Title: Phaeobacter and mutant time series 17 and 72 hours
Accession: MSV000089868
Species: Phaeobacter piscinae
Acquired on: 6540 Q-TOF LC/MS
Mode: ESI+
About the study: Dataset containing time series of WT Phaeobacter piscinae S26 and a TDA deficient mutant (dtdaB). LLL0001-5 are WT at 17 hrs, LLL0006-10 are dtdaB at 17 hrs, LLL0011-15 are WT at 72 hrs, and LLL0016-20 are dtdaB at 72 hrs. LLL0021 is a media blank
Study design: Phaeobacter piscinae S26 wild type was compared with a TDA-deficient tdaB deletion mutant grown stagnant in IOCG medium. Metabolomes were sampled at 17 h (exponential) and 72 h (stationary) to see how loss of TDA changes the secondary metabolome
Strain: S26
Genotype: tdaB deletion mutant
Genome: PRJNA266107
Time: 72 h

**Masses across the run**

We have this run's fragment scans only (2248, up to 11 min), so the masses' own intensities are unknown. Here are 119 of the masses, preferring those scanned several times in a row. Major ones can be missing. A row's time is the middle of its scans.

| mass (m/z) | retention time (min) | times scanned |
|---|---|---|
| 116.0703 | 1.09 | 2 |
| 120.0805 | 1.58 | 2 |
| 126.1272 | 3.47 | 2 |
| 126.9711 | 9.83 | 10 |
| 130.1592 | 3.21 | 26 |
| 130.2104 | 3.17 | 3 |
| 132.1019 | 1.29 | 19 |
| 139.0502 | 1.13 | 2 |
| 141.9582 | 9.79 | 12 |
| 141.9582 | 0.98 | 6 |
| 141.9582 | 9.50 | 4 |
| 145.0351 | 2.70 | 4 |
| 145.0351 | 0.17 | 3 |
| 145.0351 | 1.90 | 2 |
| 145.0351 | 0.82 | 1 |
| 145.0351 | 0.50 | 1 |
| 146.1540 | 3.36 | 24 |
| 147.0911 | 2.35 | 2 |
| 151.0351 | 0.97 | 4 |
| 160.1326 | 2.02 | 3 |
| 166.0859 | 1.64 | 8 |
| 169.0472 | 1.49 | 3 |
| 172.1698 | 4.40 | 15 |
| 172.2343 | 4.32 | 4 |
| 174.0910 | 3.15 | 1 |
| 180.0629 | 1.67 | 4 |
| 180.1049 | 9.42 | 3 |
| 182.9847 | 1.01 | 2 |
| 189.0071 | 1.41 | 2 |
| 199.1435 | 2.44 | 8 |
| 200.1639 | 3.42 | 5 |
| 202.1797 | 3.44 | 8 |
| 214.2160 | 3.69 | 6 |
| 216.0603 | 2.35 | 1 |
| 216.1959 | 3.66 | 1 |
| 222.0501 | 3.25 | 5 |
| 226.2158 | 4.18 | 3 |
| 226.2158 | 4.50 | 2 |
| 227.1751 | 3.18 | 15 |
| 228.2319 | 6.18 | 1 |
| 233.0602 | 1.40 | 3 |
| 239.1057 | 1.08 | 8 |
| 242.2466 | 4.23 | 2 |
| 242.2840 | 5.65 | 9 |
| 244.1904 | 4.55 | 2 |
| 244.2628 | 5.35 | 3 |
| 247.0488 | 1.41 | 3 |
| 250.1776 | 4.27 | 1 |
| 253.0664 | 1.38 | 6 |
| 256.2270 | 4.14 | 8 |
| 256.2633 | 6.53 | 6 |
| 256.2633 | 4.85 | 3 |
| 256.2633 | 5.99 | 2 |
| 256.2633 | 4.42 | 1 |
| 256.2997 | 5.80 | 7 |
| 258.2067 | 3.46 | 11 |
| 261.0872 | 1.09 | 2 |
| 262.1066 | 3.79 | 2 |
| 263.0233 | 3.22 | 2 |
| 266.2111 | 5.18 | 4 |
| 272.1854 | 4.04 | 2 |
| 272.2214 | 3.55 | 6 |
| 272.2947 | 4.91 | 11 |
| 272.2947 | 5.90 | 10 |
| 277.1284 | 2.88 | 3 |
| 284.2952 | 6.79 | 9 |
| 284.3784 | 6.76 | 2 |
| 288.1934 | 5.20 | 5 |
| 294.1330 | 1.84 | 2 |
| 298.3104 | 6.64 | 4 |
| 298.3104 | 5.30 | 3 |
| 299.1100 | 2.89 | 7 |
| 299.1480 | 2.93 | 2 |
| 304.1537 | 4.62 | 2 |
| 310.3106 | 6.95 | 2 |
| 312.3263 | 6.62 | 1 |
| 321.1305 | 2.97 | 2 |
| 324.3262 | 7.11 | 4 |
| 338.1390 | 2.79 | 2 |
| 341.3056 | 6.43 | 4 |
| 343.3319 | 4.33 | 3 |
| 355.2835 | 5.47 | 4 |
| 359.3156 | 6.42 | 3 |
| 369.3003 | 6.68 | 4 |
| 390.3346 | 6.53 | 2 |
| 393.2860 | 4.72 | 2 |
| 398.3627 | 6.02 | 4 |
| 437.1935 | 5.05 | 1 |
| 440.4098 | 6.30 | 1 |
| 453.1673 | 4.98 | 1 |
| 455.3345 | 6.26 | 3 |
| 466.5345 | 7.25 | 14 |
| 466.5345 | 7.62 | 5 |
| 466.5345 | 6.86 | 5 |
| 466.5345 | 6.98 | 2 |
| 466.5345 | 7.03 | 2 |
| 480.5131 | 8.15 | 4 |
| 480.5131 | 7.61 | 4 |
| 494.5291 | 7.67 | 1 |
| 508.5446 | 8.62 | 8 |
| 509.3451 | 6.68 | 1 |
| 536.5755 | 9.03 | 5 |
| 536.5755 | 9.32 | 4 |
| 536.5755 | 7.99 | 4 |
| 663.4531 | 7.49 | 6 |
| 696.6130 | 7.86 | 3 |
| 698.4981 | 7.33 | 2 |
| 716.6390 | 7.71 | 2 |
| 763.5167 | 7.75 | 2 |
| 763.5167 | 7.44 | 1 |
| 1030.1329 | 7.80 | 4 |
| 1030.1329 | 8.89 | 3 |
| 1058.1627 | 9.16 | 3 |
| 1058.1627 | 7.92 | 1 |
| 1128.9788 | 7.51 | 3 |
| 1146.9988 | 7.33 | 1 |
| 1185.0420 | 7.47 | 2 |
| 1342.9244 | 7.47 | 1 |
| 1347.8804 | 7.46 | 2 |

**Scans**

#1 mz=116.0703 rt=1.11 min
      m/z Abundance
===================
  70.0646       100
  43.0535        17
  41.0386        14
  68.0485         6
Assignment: C5H9NO2, seen as [M+H]+. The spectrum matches Proline, C(=O)(O)C1CCCN1 (MSI level 2). Isomers are not excluded.
Annotated peaks:
  41.0386 C3H5+
  43.0535 C3H7+
  68.0485 C4H6N+
  70.0646 C4H8N+ pyrrolinium (proline/pyrrolidine immonium)

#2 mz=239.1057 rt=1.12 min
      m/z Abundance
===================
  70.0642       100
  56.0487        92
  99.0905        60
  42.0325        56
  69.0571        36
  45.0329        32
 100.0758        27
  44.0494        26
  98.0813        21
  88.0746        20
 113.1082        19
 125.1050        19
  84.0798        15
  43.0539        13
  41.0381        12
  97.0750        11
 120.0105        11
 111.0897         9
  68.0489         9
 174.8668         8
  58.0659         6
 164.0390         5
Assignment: Level 3: C8H18N2O4S | [M+H]+ | 4-(2-Hydroxyethyl)-1-piperazineethanesulfonic acid or isomer | O=S(=O)([O-])CCN1CC[NH+](CCO)CC1.
Annotated peaks:
  41.0381 C3H5+
  43.0539 C3H7+
  44.0494 C2H6N+
  45.0329 C2H5O+
  56.0487 C3H6N+
  58.0659 C3H8N+
  68.0489 C4H6N+
  70.0642 C4H8N+
  84.0798 C5H10N+
  88.0746 C4H10NO+
  97.0750 C5H9N2+
  99.0905 C5H11N2+
  100.0758 C5H10NO+
  113.1082 C6H13N2+
  120.0105 C3H6NO2S+

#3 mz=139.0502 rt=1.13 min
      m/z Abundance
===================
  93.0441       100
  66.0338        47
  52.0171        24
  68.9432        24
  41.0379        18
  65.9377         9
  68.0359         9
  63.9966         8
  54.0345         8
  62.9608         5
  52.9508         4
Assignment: Likely Urocanic acid, O=C(O)C=Cc1cnc[nH]1 (C6H6N2O2, [M+H]+). (p = 0.78). Class: Azoles.
Annotated peaks:
  41.0379 C3H5+
  52.0171 C3H2N+
  54.0345 C3H4N+
  66.0338 C4H4N+
  93.0441 C5H5N2+
Chance of each structure for C6H6N2O2 [M+H]+:
  Urocanic acid, O=C(O)C=Cc1cnc[nH]1: 78%
  none of these: 22%

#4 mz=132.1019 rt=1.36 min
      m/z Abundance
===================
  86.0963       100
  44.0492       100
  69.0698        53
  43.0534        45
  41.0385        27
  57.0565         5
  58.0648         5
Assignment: C6H13NO2, [M+H]+: Leucine or an isomer (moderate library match). CC(C)CC(N)C(=O)O The isomer Isoleucine (CCC(C)C(N)C(=O)O) fits about as well.
Annotated peaks:
  41.0385 C3H5+
  43.0534 C3H7+
  44.0492 C2H6N+
  69.0698 C5H9+
  86.0963 C5H12N+

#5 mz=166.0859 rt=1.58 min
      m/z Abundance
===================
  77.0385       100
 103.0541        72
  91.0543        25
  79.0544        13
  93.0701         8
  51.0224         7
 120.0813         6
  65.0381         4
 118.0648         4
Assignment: Neutral formula C9H11NO2 ([M+H]+); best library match Phenylalanine, SMILES NC(Cc1ccccc1)C(=O)O.
Annotated peaks:
  51.0224 C4H3+
  65.0381 C5H5+
  77.0385 C6H5+ phenyl
  79.0544 C6H7+
  91.0543 C7H7+ benzyl/tropylium
  93.0701 C7H9+
  103.0541 C8H7+
  118.0648 C8H8N+
  120.0813 C8H10N+ phenylalanine immonium

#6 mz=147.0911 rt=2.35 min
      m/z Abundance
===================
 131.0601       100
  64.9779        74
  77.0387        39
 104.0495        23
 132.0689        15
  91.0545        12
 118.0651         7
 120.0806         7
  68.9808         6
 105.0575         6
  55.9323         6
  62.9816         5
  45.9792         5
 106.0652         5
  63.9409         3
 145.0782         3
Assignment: Likely Dimethylbenzimidazole, Cc1cc2nc[nH]c2cc1C (C9H10N2, [M+H]+). (p = 0.79).
Annotated peaks:
  77.0387 C6H5+ phenyl
  91.0545 C7H7+
  104.0495 C7H6N+
  106.0652 C7H8N+
  118.0651 C8H8N+
  120.0806 C8H10N+
  131.0601 C8H7N2+
  132.0689 C8H8N2+•
Chance of each structure for C9H10N2 [M+H]+:
  Dimethylbenzimidazole, Cc1cc2nc[nH]c2cc1C: 79%
  4,7-dimethyl-3H-cyclopenta[d]pyrimidine, Cc1ccc2c(C)[nH]cnc1-2: 11%
  none of these: 10%

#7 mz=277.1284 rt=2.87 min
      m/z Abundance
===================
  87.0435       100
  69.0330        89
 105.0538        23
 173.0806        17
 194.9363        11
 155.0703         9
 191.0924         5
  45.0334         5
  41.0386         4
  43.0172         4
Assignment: Likely 3R-[3R-(3R-Hydroxybutyryloxy)-butyryloxy)buteric acid, CC(O)CC(=O)OC(C)CC(=O)OC(C)CC(=O)O (C12H20O7, [M+H]+). (p = 0.75).
Annotated peaks:
  41.0386 C3H5+
  43.0172 C2H3O+
  45.0334 C2H5O+
  69.0330 C4H5O+
  87.0435 C4H7O2+
  105.0538 C4H9O3+
  155.0703 C8H11O3+
  173.0806 C8H13O4+
  191.0924 C8H15O5+
Chance of each structure for C12H20O7 [M+H]+:
  3R-[3R-(3R-Hydroxybutyryloxy)-butyryloxy)buteric acid, CC(O)CC(=O)OC(C)CC(=O)OC(C)CC(=O)O: 75%
  none of these: 25%

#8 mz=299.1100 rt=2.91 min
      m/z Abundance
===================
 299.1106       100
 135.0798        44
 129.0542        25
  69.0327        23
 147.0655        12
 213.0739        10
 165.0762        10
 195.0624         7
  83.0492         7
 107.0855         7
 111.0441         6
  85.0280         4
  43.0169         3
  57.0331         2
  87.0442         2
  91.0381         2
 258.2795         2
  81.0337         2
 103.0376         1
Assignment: Comes out with scan 7, and together they fit one molecule, C12H20O7, as [M+H]+ there and [M+Na]+ here. The ion is then C12H20NaO7+.
Annotated peaks:
  43.0169 C2H3O+
  57.0331 C3H5O+
  69.0327 C4H5O+
  83.0492 C5H7O+
  85.0280 C4H5O2+
  87.0442 C4H7O2+
  91.0381 C3H7O3+
  107.0855 C8H11+
  111.0441 C6H7O2+
  129.0542 C6H9O3+
  135.0798 C9H11O+
  147.0655 C6H11O4+
  165.0762 C6H13O5+
  195.0624 C8H12NaO4+
  213.0739 C8H14NaO5+
  299.1106 C12H20NaO7+ (precursor)
Chance of each structure for C12H20O7 [M+Na]+:
  3R-[3R-(3R-Hydroxybutyryloxy)-butyryloxy)buteric acid, CC(O)CC(=O)OC(C)CC(=O)OC(C)CC(=O)O: 49%
  none of these: 51%

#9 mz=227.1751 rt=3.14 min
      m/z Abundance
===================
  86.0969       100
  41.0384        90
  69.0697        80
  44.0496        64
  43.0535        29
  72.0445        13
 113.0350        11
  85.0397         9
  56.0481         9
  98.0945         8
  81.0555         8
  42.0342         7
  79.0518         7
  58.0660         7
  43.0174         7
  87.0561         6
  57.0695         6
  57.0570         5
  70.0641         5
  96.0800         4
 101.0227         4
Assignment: C12H23N2O2+; most likely C12H22N2O2 as [M+H]+. No structure assigned. (p = 0.99). Class: Carboxylic acids and derivatives.
Annotated peaks:
  41.0384 C3H5+
  42.0342 C2H4N+
  43.0174 C2H3O+
  43.0535 C3H7+
  44.0496 C2H6N+
  57.0695 C4H9+
  58.0660 C3H8N+
  69.0697 C5H9+
  70.0641 C4H8N+
  72.0445 C3H6NO+
  85.0397 C3H5N2O+
  86.0969 C5H12N+
  87.0561 C3H7N2O+
  96.0800 C6H10N+
  113.0350 C4H5N2O2+
Chance of each structure for C12H22N2O2 [M+H]+:
  Cyclo(L-leucyl-leucyl), CC(C)CC1NC(=O)C(CC(C)C)NC1=O: 15%
  Cyclo-(Leu-Ile), CCC(C)C1N=C(O)C(CC(C)C)N=C1O: 10%
  none of these: 75%

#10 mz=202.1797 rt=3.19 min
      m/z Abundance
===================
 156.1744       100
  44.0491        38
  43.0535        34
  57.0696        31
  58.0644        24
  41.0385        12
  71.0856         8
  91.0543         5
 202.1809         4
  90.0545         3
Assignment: C11H24NO2+; most likely C11H23NO2 as [M+H]+. No structure assigned. (p = 1.00).
Annotated peaks:
  41.0385 C3H5+
  43.0535 C3H7+
  44.0491 C2H6N+
  57.0696 C4H9+
  58.0644 C3H8N+
  71.0856 C5H11+
  91.0543 C7H7+
  156.1744 C10H22N+
  202.1809 C11H24NO2+ (precursor)
Chance of each structure for C11H23NO2 [M+H]+:
  2-(octylamino)propanoic acid, CCCCCCCCNC(C)C(=O)O: 25%
  none of these: 75%

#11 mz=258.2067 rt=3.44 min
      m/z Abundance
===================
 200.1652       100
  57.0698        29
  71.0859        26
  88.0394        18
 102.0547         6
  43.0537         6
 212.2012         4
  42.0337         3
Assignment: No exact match. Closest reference: a known compound, CCCCCCCCNC(COC(C)=O)C(=O)O ([M+H]+ 260.1856), shifted by -1.9793 (+CH2 -O). Likely C14H27NO3, observed as [M+H]+. The scaffold is a hypothesis.
Annotated peaks:
  57.0698 C4H9+
  71.0859 C5H11+
  88.0394 C3H6NO2+
  102.0547 C4H8NO2+
  200.1652 C11H22NO2+
  212.2012 C13H26NO+

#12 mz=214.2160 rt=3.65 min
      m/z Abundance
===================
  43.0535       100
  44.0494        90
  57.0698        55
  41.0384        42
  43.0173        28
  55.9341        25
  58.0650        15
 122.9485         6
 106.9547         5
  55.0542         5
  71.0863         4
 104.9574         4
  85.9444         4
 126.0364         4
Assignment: C13H28NO+; most likely C13H27NO as [M+H]+. No structure assigned. (p = 0.88).
Annotated peaks:
  41.0384 C3H5+
  43.0173 C2H3O+
  43.0535 C3H7+
  44.0494 C2H6N+
  55.0542 C4H7+
  57.0698 C4H9+
  58.0650 C3H8N+
  71.0863 C5H11+
Chance of each structure for C13H27NO [M+H]+:
  4-(octylamino)pentan-2-one, CCCCCCCCNC(C)CC(C)=O: 33%
  none of these: 67%

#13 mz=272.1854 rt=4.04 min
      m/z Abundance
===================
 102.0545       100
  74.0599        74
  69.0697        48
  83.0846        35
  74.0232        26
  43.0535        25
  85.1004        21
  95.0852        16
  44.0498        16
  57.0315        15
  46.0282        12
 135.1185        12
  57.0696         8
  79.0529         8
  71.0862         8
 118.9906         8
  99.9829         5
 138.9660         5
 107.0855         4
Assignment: C14H25NO4, [M+H]+: 3-hydroxy-C10-homoserine lactone or an isomer (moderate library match). CCCCCCCC(O)CC(=O)NC1CCOC1=O.
Annotated peaks:
  57.0696 C4H9+
  69.0697 C5H9+
  74.0232 C2H4NO2+
  74.0599 C3H8NO+
  83.0846 C6H11+
  95.0852 C7H11+
  102.0545 C4H8NO2+
  107.0855 C8H11+

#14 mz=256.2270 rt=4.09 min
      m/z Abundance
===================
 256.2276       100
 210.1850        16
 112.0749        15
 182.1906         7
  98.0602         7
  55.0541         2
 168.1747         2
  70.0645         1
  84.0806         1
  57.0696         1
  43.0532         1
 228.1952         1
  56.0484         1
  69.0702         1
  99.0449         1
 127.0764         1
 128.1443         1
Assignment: C15H30NO2+; most likely C15H29NO2 as [M+H]+. No structure assigned. (p = 0.99).
Annotated peaks:
  43.0532 C3H7+
  55.0541 C4H7+
  56.0484 C3H6N+
  57.0696 C4H9+
  69.0702 C5H9+
  70.0645 C4H8N+
  84.0806 C5H10N+
  98.0602 C5H8NO+
  99.0449 C5H7O2+
  112.0749 C6H10NO+
  168.1747 C11H22N+
  182.1906 C12H24N+
  210.1850 C13H24NO+
  228.1952 C13H26NO2+
  256.2276 C15H30NO2+ (precursor)
Chance of each structure for C15H29NO2 [M+H]+:
  CCCCCCCCNC(=CC(=O)OCC)CC (in silico): 7%
  CCCCCCCCNC(C)=C(C)C(=O)OCC (in silico): 3%
  none of these: 90%

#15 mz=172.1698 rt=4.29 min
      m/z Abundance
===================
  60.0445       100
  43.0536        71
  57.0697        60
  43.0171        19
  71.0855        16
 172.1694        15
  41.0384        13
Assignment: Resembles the [M+H]+ spectrum of N-Octyl-2-pyrrolidone (CCCCCCCCN1CCCC1=O, m/z 198.1852); the precursor differs by -C2H2. So [M+H]+ of C10H21NO. Reads as C2H2 fewer. The formula is firmer than the structure.
Annotated peaks:
  41.0384 C3H5+
  43.0171 C2H3O+
  43.0536 C3H7+
  57.0697 C4H9+
  60.0445 C2H6NO+
  172.1694 C10H22NO+ (precursor)

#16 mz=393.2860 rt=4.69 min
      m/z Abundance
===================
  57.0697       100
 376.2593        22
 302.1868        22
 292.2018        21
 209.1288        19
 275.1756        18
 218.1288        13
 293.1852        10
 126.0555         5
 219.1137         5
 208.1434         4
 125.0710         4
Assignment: Likely CC(C)(C)C(=O)Nc1cc(NC(=O)C(C)(C)C)cc(NC(=O)C(C)(C)C)c1 (C21H33N3O3, [M+NH4]+). (p = 0.71).
Annotated peaks:
  57.0697 C4H9+
  125.0710 C6H9N2O+
  126.0555 C6H8NO2+
  208.1434 C11H18N3O+
  209.1288 C11H17N2O2+
  218.1288 C12H16N3O+
  219.1137 C12H15N2O2+
  275.1756 C16H23N2O2+
  292.2018 C16H26N3O2+
  293.1852 C16H25N2O3+
  302.1868 C19H26O3+•
  376.2593 C21H34N3O3+
Chance of each structure for C21H33N3O3 [M+NH4]+:
  CC(C)(C)C(=O)Nc1cc(NC(=O)C(C)(C)C)cc(NC(=O)C(C)(C)C)c1: 71%
  CC(C)(C)C(=O)Nc1cccc(NC(=O)C(C)(C)C)c1NC(=O)C(C)(C)C: 4%
  none of these: 25%

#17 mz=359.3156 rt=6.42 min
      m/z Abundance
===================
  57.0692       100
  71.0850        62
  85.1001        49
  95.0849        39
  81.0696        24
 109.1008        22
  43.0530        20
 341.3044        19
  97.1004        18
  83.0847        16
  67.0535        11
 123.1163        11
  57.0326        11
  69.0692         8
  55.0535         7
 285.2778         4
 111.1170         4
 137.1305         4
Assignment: Lipid MG 18:0 (C21H42O4, [M+H]+), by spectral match.
Annotated peaks:
  55.0535 C4H7+
  57.0326 C3H5O+
  57.0692 C4H9+
  67.0535 C5H7+
  69.0692 C5H9+
  71.0850 C5H11+
  81.0696 C6H9+
  83.0847 C6H11+
  85.1001 C6H13+
  95.0849 C7H11+
  97.1004 C7H13+
  109.1008 C8H13+
  111.1170 C8H15+
  123.1163 C9H15+
  341.3044 C21H41O3+

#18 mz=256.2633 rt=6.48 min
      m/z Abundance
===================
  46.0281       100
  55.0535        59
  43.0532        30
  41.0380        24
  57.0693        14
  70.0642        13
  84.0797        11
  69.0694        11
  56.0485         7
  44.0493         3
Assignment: C16H34NO+; most likely C16H33NO as [M+H]+. No structure assigned. (p = 0.96).
Annotated peaks:
  41.0380 C3H5+
  43.0532 C3H7+
  46.0281 CH4NO+
  55.0535 C4H7+
  56.0485 C3H6N+
  57.0693 C4H9+
  69.0694 C5H9+
  70.0642 C4H8N+
  84.0797 C5H10N+
Chance of each structure for C16H33NO [M+H]+:
  N-hexadecylidenehydroxylamine, CCCCCCCCCCCCCCCC=NO: 6%
  N-pentadecylmethanimine oxide, C=[N+]([O-])CCCCCCCCCCCCCCC: 5%
  none of these: 89%

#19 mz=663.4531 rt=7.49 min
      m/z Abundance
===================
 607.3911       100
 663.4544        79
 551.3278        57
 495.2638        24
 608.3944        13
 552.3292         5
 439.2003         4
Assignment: Formula C42H63O4P, ion [M+H]+. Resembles Tris(2,4-di-tert-butylphenyl)phosphate (CC(C)(C)c1cc(C(C)(C)C)ccc1OP(=O)(Oc1ccc(C(C)(C)C)cc1C(C)(C)C)Oc1ccc(C(C)(C)C)cc1C(C)(C)C) but not peak for peak; possibly an isomer.
Annotated peaks:
  439.2003 C26H32O4P+
  495.2638 C30H40O4P+
  551.3278 C34H48O4P+
  607.3911 C38H56O4P+
  663.4544 C42H64O4P+ (precursor)

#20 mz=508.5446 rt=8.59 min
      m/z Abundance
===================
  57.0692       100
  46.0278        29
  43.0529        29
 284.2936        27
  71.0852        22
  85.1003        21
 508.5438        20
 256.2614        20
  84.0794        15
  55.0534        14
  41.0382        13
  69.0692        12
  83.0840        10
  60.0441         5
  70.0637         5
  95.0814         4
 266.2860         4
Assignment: C34H70NO+; most likely C34H69NO as [M+H]+. No structure assigned. (p = 0.82).
Annotated peaks:
  41.0382 C3H5+
  46.0278 CH4NO+
  55.0534 C4H7+
  57.0692 C4H9+
  60.0441 C2H6NO+
  69.0692 C5H9+
  71.0852 C5H11+
  85.1003 C6H13+
  256.2614 C16H34NO+
  284.2936 C18H38NO+
  508.5438 C34H70NO+ (precursor)

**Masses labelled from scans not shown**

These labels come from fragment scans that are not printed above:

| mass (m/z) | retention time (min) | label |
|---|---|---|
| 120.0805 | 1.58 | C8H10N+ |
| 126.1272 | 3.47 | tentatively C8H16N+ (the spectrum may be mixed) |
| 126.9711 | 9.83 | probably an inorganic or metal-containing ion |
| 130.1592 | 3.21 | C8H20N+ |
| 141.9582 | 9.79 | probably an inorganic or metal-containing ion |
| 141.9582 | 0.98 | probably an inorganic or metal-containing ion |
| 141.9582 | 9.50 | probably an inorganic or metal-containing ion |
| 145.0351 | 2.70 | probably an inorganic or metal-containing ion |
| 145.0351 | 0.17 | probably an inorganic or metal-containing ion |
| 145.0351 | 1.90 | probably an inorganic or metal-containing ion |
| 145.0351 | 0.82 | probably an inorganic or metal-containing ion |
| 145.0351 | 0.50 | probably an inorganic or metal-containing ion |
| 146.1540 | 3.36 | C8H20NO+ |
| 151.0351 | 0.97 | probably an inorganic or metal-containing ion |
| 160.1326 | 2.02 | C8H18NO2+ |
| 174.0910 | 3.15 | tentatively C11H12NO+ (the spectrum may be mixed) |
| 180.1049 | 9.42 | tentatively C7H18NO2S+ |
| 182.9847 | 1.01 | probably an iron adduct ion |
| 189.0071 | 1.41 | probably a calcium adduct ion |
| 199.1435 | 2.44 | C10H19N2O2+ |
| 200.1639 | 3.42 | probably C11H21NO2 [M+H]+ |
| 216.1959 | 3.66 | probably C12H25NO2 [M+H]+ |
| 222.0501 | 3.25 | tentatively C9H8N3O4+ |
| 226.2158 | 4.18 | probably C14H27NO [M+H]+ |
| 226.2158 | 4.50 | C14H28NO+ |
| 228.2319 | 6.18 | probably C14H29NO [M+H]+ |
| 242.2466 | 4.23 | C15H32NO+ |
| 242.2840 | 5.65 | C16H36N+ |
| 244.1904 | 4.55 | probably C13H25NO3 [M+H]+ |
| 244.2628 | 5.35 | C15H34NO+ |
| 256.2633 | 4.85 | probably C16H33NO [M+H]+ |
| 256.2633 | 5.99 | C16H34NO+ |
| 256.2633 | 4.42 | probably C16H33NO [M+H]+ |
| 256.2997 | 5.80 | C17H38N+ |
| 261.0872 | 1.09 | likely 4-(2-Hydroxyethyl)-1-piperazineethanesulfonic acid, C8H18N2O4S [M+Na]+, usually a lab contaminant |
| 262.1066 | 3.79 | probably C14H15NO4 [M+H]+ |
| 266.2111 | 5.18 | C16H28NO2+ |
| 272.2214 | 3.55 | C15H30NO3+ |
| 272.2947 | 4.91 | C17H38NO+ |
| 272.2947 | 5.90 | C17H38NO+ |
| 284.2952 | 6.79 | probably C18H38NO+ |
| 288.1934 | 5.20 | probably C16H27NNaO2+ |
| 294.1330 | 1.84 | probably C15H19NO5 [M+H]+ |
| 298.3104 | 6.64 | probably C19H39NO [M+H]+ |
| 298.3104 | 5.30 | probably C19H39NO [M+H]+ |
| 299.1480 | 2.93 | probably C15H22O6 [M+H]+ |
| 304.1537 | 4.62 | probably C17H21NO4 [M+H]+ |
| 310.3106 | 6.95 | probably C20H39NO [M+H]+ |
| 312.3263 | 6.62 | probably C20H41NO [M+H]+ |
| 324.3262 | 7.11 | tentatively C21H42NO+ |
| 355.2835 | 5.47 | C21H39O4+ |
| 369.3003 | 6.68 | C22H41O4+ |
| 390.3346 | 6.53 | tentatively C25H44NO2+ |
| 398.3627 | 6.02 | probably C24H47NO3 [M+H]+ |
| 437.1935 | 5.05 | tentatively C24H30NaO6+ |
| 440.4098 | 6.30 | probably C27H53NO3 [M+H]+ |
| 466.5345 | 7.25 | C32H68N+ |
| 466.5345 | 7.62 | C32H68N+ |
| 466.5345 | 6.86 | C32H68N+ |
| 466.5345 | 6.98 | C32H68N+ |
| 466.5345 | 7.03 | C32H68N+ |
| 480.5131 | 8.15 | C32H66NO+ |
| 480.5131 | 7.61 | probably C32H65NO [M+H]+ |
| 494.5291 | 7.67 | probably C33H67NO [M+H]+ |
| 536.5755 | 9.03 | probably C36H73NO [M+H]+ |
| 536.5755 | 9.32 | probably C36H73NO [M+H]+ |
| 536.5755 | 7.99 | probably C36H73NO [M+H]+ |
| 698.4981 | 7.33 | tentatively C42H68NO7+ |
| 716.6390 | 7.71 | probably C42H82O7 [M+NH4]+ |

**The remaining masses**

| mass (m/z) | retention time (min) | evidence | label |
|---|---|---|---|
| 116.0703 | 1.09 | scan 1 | putatively Proline, C5H9NO2 [M+H]+ |
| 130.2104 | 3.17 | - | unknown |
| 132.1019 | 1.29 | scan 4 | tentatively Leucine or an isomer, C6H13NO2 [M+H]+ |
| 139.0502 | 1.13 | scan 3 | likely Urocanic acid, C6H6N2O2 [M+H]+ |
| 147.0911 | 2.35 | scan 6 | likely Dimethylbenzimidazole, C9H10N2 [M+H]+ |
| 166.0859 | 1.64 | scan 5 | putatively Phenylalanine, C9H11NO2 [M+H]+ |
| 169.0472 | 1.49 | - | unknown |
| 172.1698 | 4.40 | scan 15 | probably C10H21NO [M+H]+ |
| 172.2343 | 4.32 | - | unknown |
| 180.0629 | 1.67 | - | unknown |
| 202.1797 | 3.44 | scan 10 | probably C11H23NO2 [M+H]+ |
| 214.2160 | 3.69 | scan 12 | probably C13H27NO [M+H]+ |
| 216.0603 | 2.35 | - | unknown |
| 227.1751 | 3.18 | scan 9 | probably C12H22N2O2 [M+H]+ |
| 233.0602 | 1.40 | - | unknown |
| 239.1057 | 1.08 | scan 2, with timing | probably [M+H]+ of the molecule that gives 261.0872 (C8H18N2O4S), usually a lab contaminant |
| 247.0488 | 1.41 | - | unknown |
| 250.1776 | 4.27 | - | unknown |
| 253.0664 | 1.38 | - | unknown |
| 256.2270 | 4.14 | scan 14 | probably C15H29NO2 [M+H]+ |
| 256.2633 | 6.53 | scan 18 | probably C16H33NO [M+H]+ |
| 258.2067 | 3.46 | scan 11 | probably C14H27NO3 [M+H]+ |
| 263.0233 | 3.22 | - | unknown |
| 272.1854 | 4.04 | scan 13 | tentatively 3-hydroxy-C10-homoserine lactone or an isomer, C14H25NO4 [M+H]+ |
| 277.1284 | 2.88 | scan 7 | likely 3R-[3R-(3R-Hydroxybutyryloxy)-butyryloxy)buteric acid, C12H20O7 [M+H]+ |
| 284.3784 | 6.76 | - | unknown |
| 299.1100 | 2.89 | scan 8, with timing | probably [M+Na]+ of the molecule that gives 277.1284 (C12H20O7) |
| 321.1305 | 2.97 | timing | probably [M+Na]+ of the molecule that gives 299.1480 (C15H22O6) |
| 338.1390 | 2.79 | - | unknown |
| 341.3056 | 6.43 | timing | probably [M+H-H2O]+ of the molecule that gives 359.3156 (putatively MG 18:0) |
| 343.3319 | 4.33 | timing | probably [2M+H]+ of the molecule that gives 172.1698 (C10H21NO) |
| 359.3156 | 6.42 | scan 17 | putatively MG 18:0, C21H42O4 [M+H]+ |
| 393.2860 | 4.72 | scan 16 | likely CC(C)(C)C(=O)Nc1cc(NC(=O)C(C)(C)C)cc(NC(=O)C(C)(C)C)c1, C21H33N3O3 [M+NH4]+, usually a lab contaminant |
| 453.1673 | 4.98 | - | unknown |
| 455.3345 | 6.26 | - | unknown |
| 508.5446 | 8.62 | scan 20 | probably C34H69NO [M+H]+ |
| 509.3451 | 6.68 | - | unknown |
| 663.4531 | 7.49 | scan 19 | tentatively Tris(2,4-di-tert-butylphenyl)phosphate or an isomer, C42H63O4P [M+H]+, usually a lab contaminant |
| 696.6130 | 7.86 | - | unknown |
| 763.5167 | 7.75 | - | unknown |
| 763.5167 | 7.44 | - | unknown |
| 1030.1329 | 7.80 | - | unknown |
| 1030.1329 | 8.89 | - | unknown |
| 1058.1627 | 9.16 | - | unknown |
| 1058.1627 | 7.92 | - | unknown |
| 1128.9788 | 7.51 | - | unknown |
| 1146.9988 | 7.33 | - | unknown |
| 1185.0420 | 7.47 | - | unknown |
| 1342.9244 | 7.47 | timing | probably [2M+NH4]+ of the molecule that gives 663.4531 (tentatively Tris(2,4-di-tert-butylphenyl)phosphate or an isomer), usually a lab contaminant |
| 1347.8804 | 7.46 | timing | probably [2M+Na]+ of the molecule that gives 663.4531 (tentatively Tris(2,4-di-tert-butylphenyl)phosphate or an isomer), usually a lab contaminant |

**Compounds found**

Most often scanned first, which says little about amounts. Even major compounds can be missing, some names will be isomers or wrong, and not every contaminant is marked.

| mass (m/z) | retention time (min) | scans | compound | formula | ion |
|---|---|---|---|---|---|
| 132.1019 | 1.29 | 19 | tentatively Leucine or an isomer | C6H13NO2 | [M+H]+ |
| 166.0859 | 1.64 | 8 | putatively Phenylalanine | C9H11NO2 | [M+H]+ |
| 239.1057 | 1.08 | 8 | likely 4-(2-Hydroxyethyl)-1-piperazineethanesulfonic acid, usually a lab contaminant | C8H18N2O4S | probably [M+H]+ |
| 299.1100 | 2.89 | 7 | likely 3R-[3R-(3R-Hydroxybutyryloxy)-butyryloxy)buteric acid | C12H20O7 | probably [M+Na]+ |
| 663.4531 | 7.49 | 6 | tentatively Tris(2,4-di-tert-butylphenyl)phosphate or an isomer, usually a lab contaminant | C42H63O4P | [M+H]+ |
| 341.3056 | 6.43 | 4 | putatively MG 18:0 | C21H42O4 | probably [M+H-H2O]+ |
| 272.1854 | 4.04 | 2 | tentatively 3-hydroxy-C10-homoserine lactone or an isomer | C14H25NO4 | [M+H]+ |
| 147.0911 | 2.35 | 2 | likely Dimethylbenzimidazole | C9H10N2 | [M+H]+ |
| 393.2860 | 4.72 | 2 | likely CC(C)(C)C(=O)Nc1cc(NC(=O)C(C)(C)C)cc(NC(=O)C(C)(C)C)c1, usually a lab contaminant | C21H33N3O3 | [M+NH4]+ |
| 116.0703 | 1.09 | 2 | putatively Proline | C5H9NO2 | [M+H]+ |
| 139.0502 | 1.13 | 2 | likely Urocanic acid | C6H6N2O2 | [M+H]+ |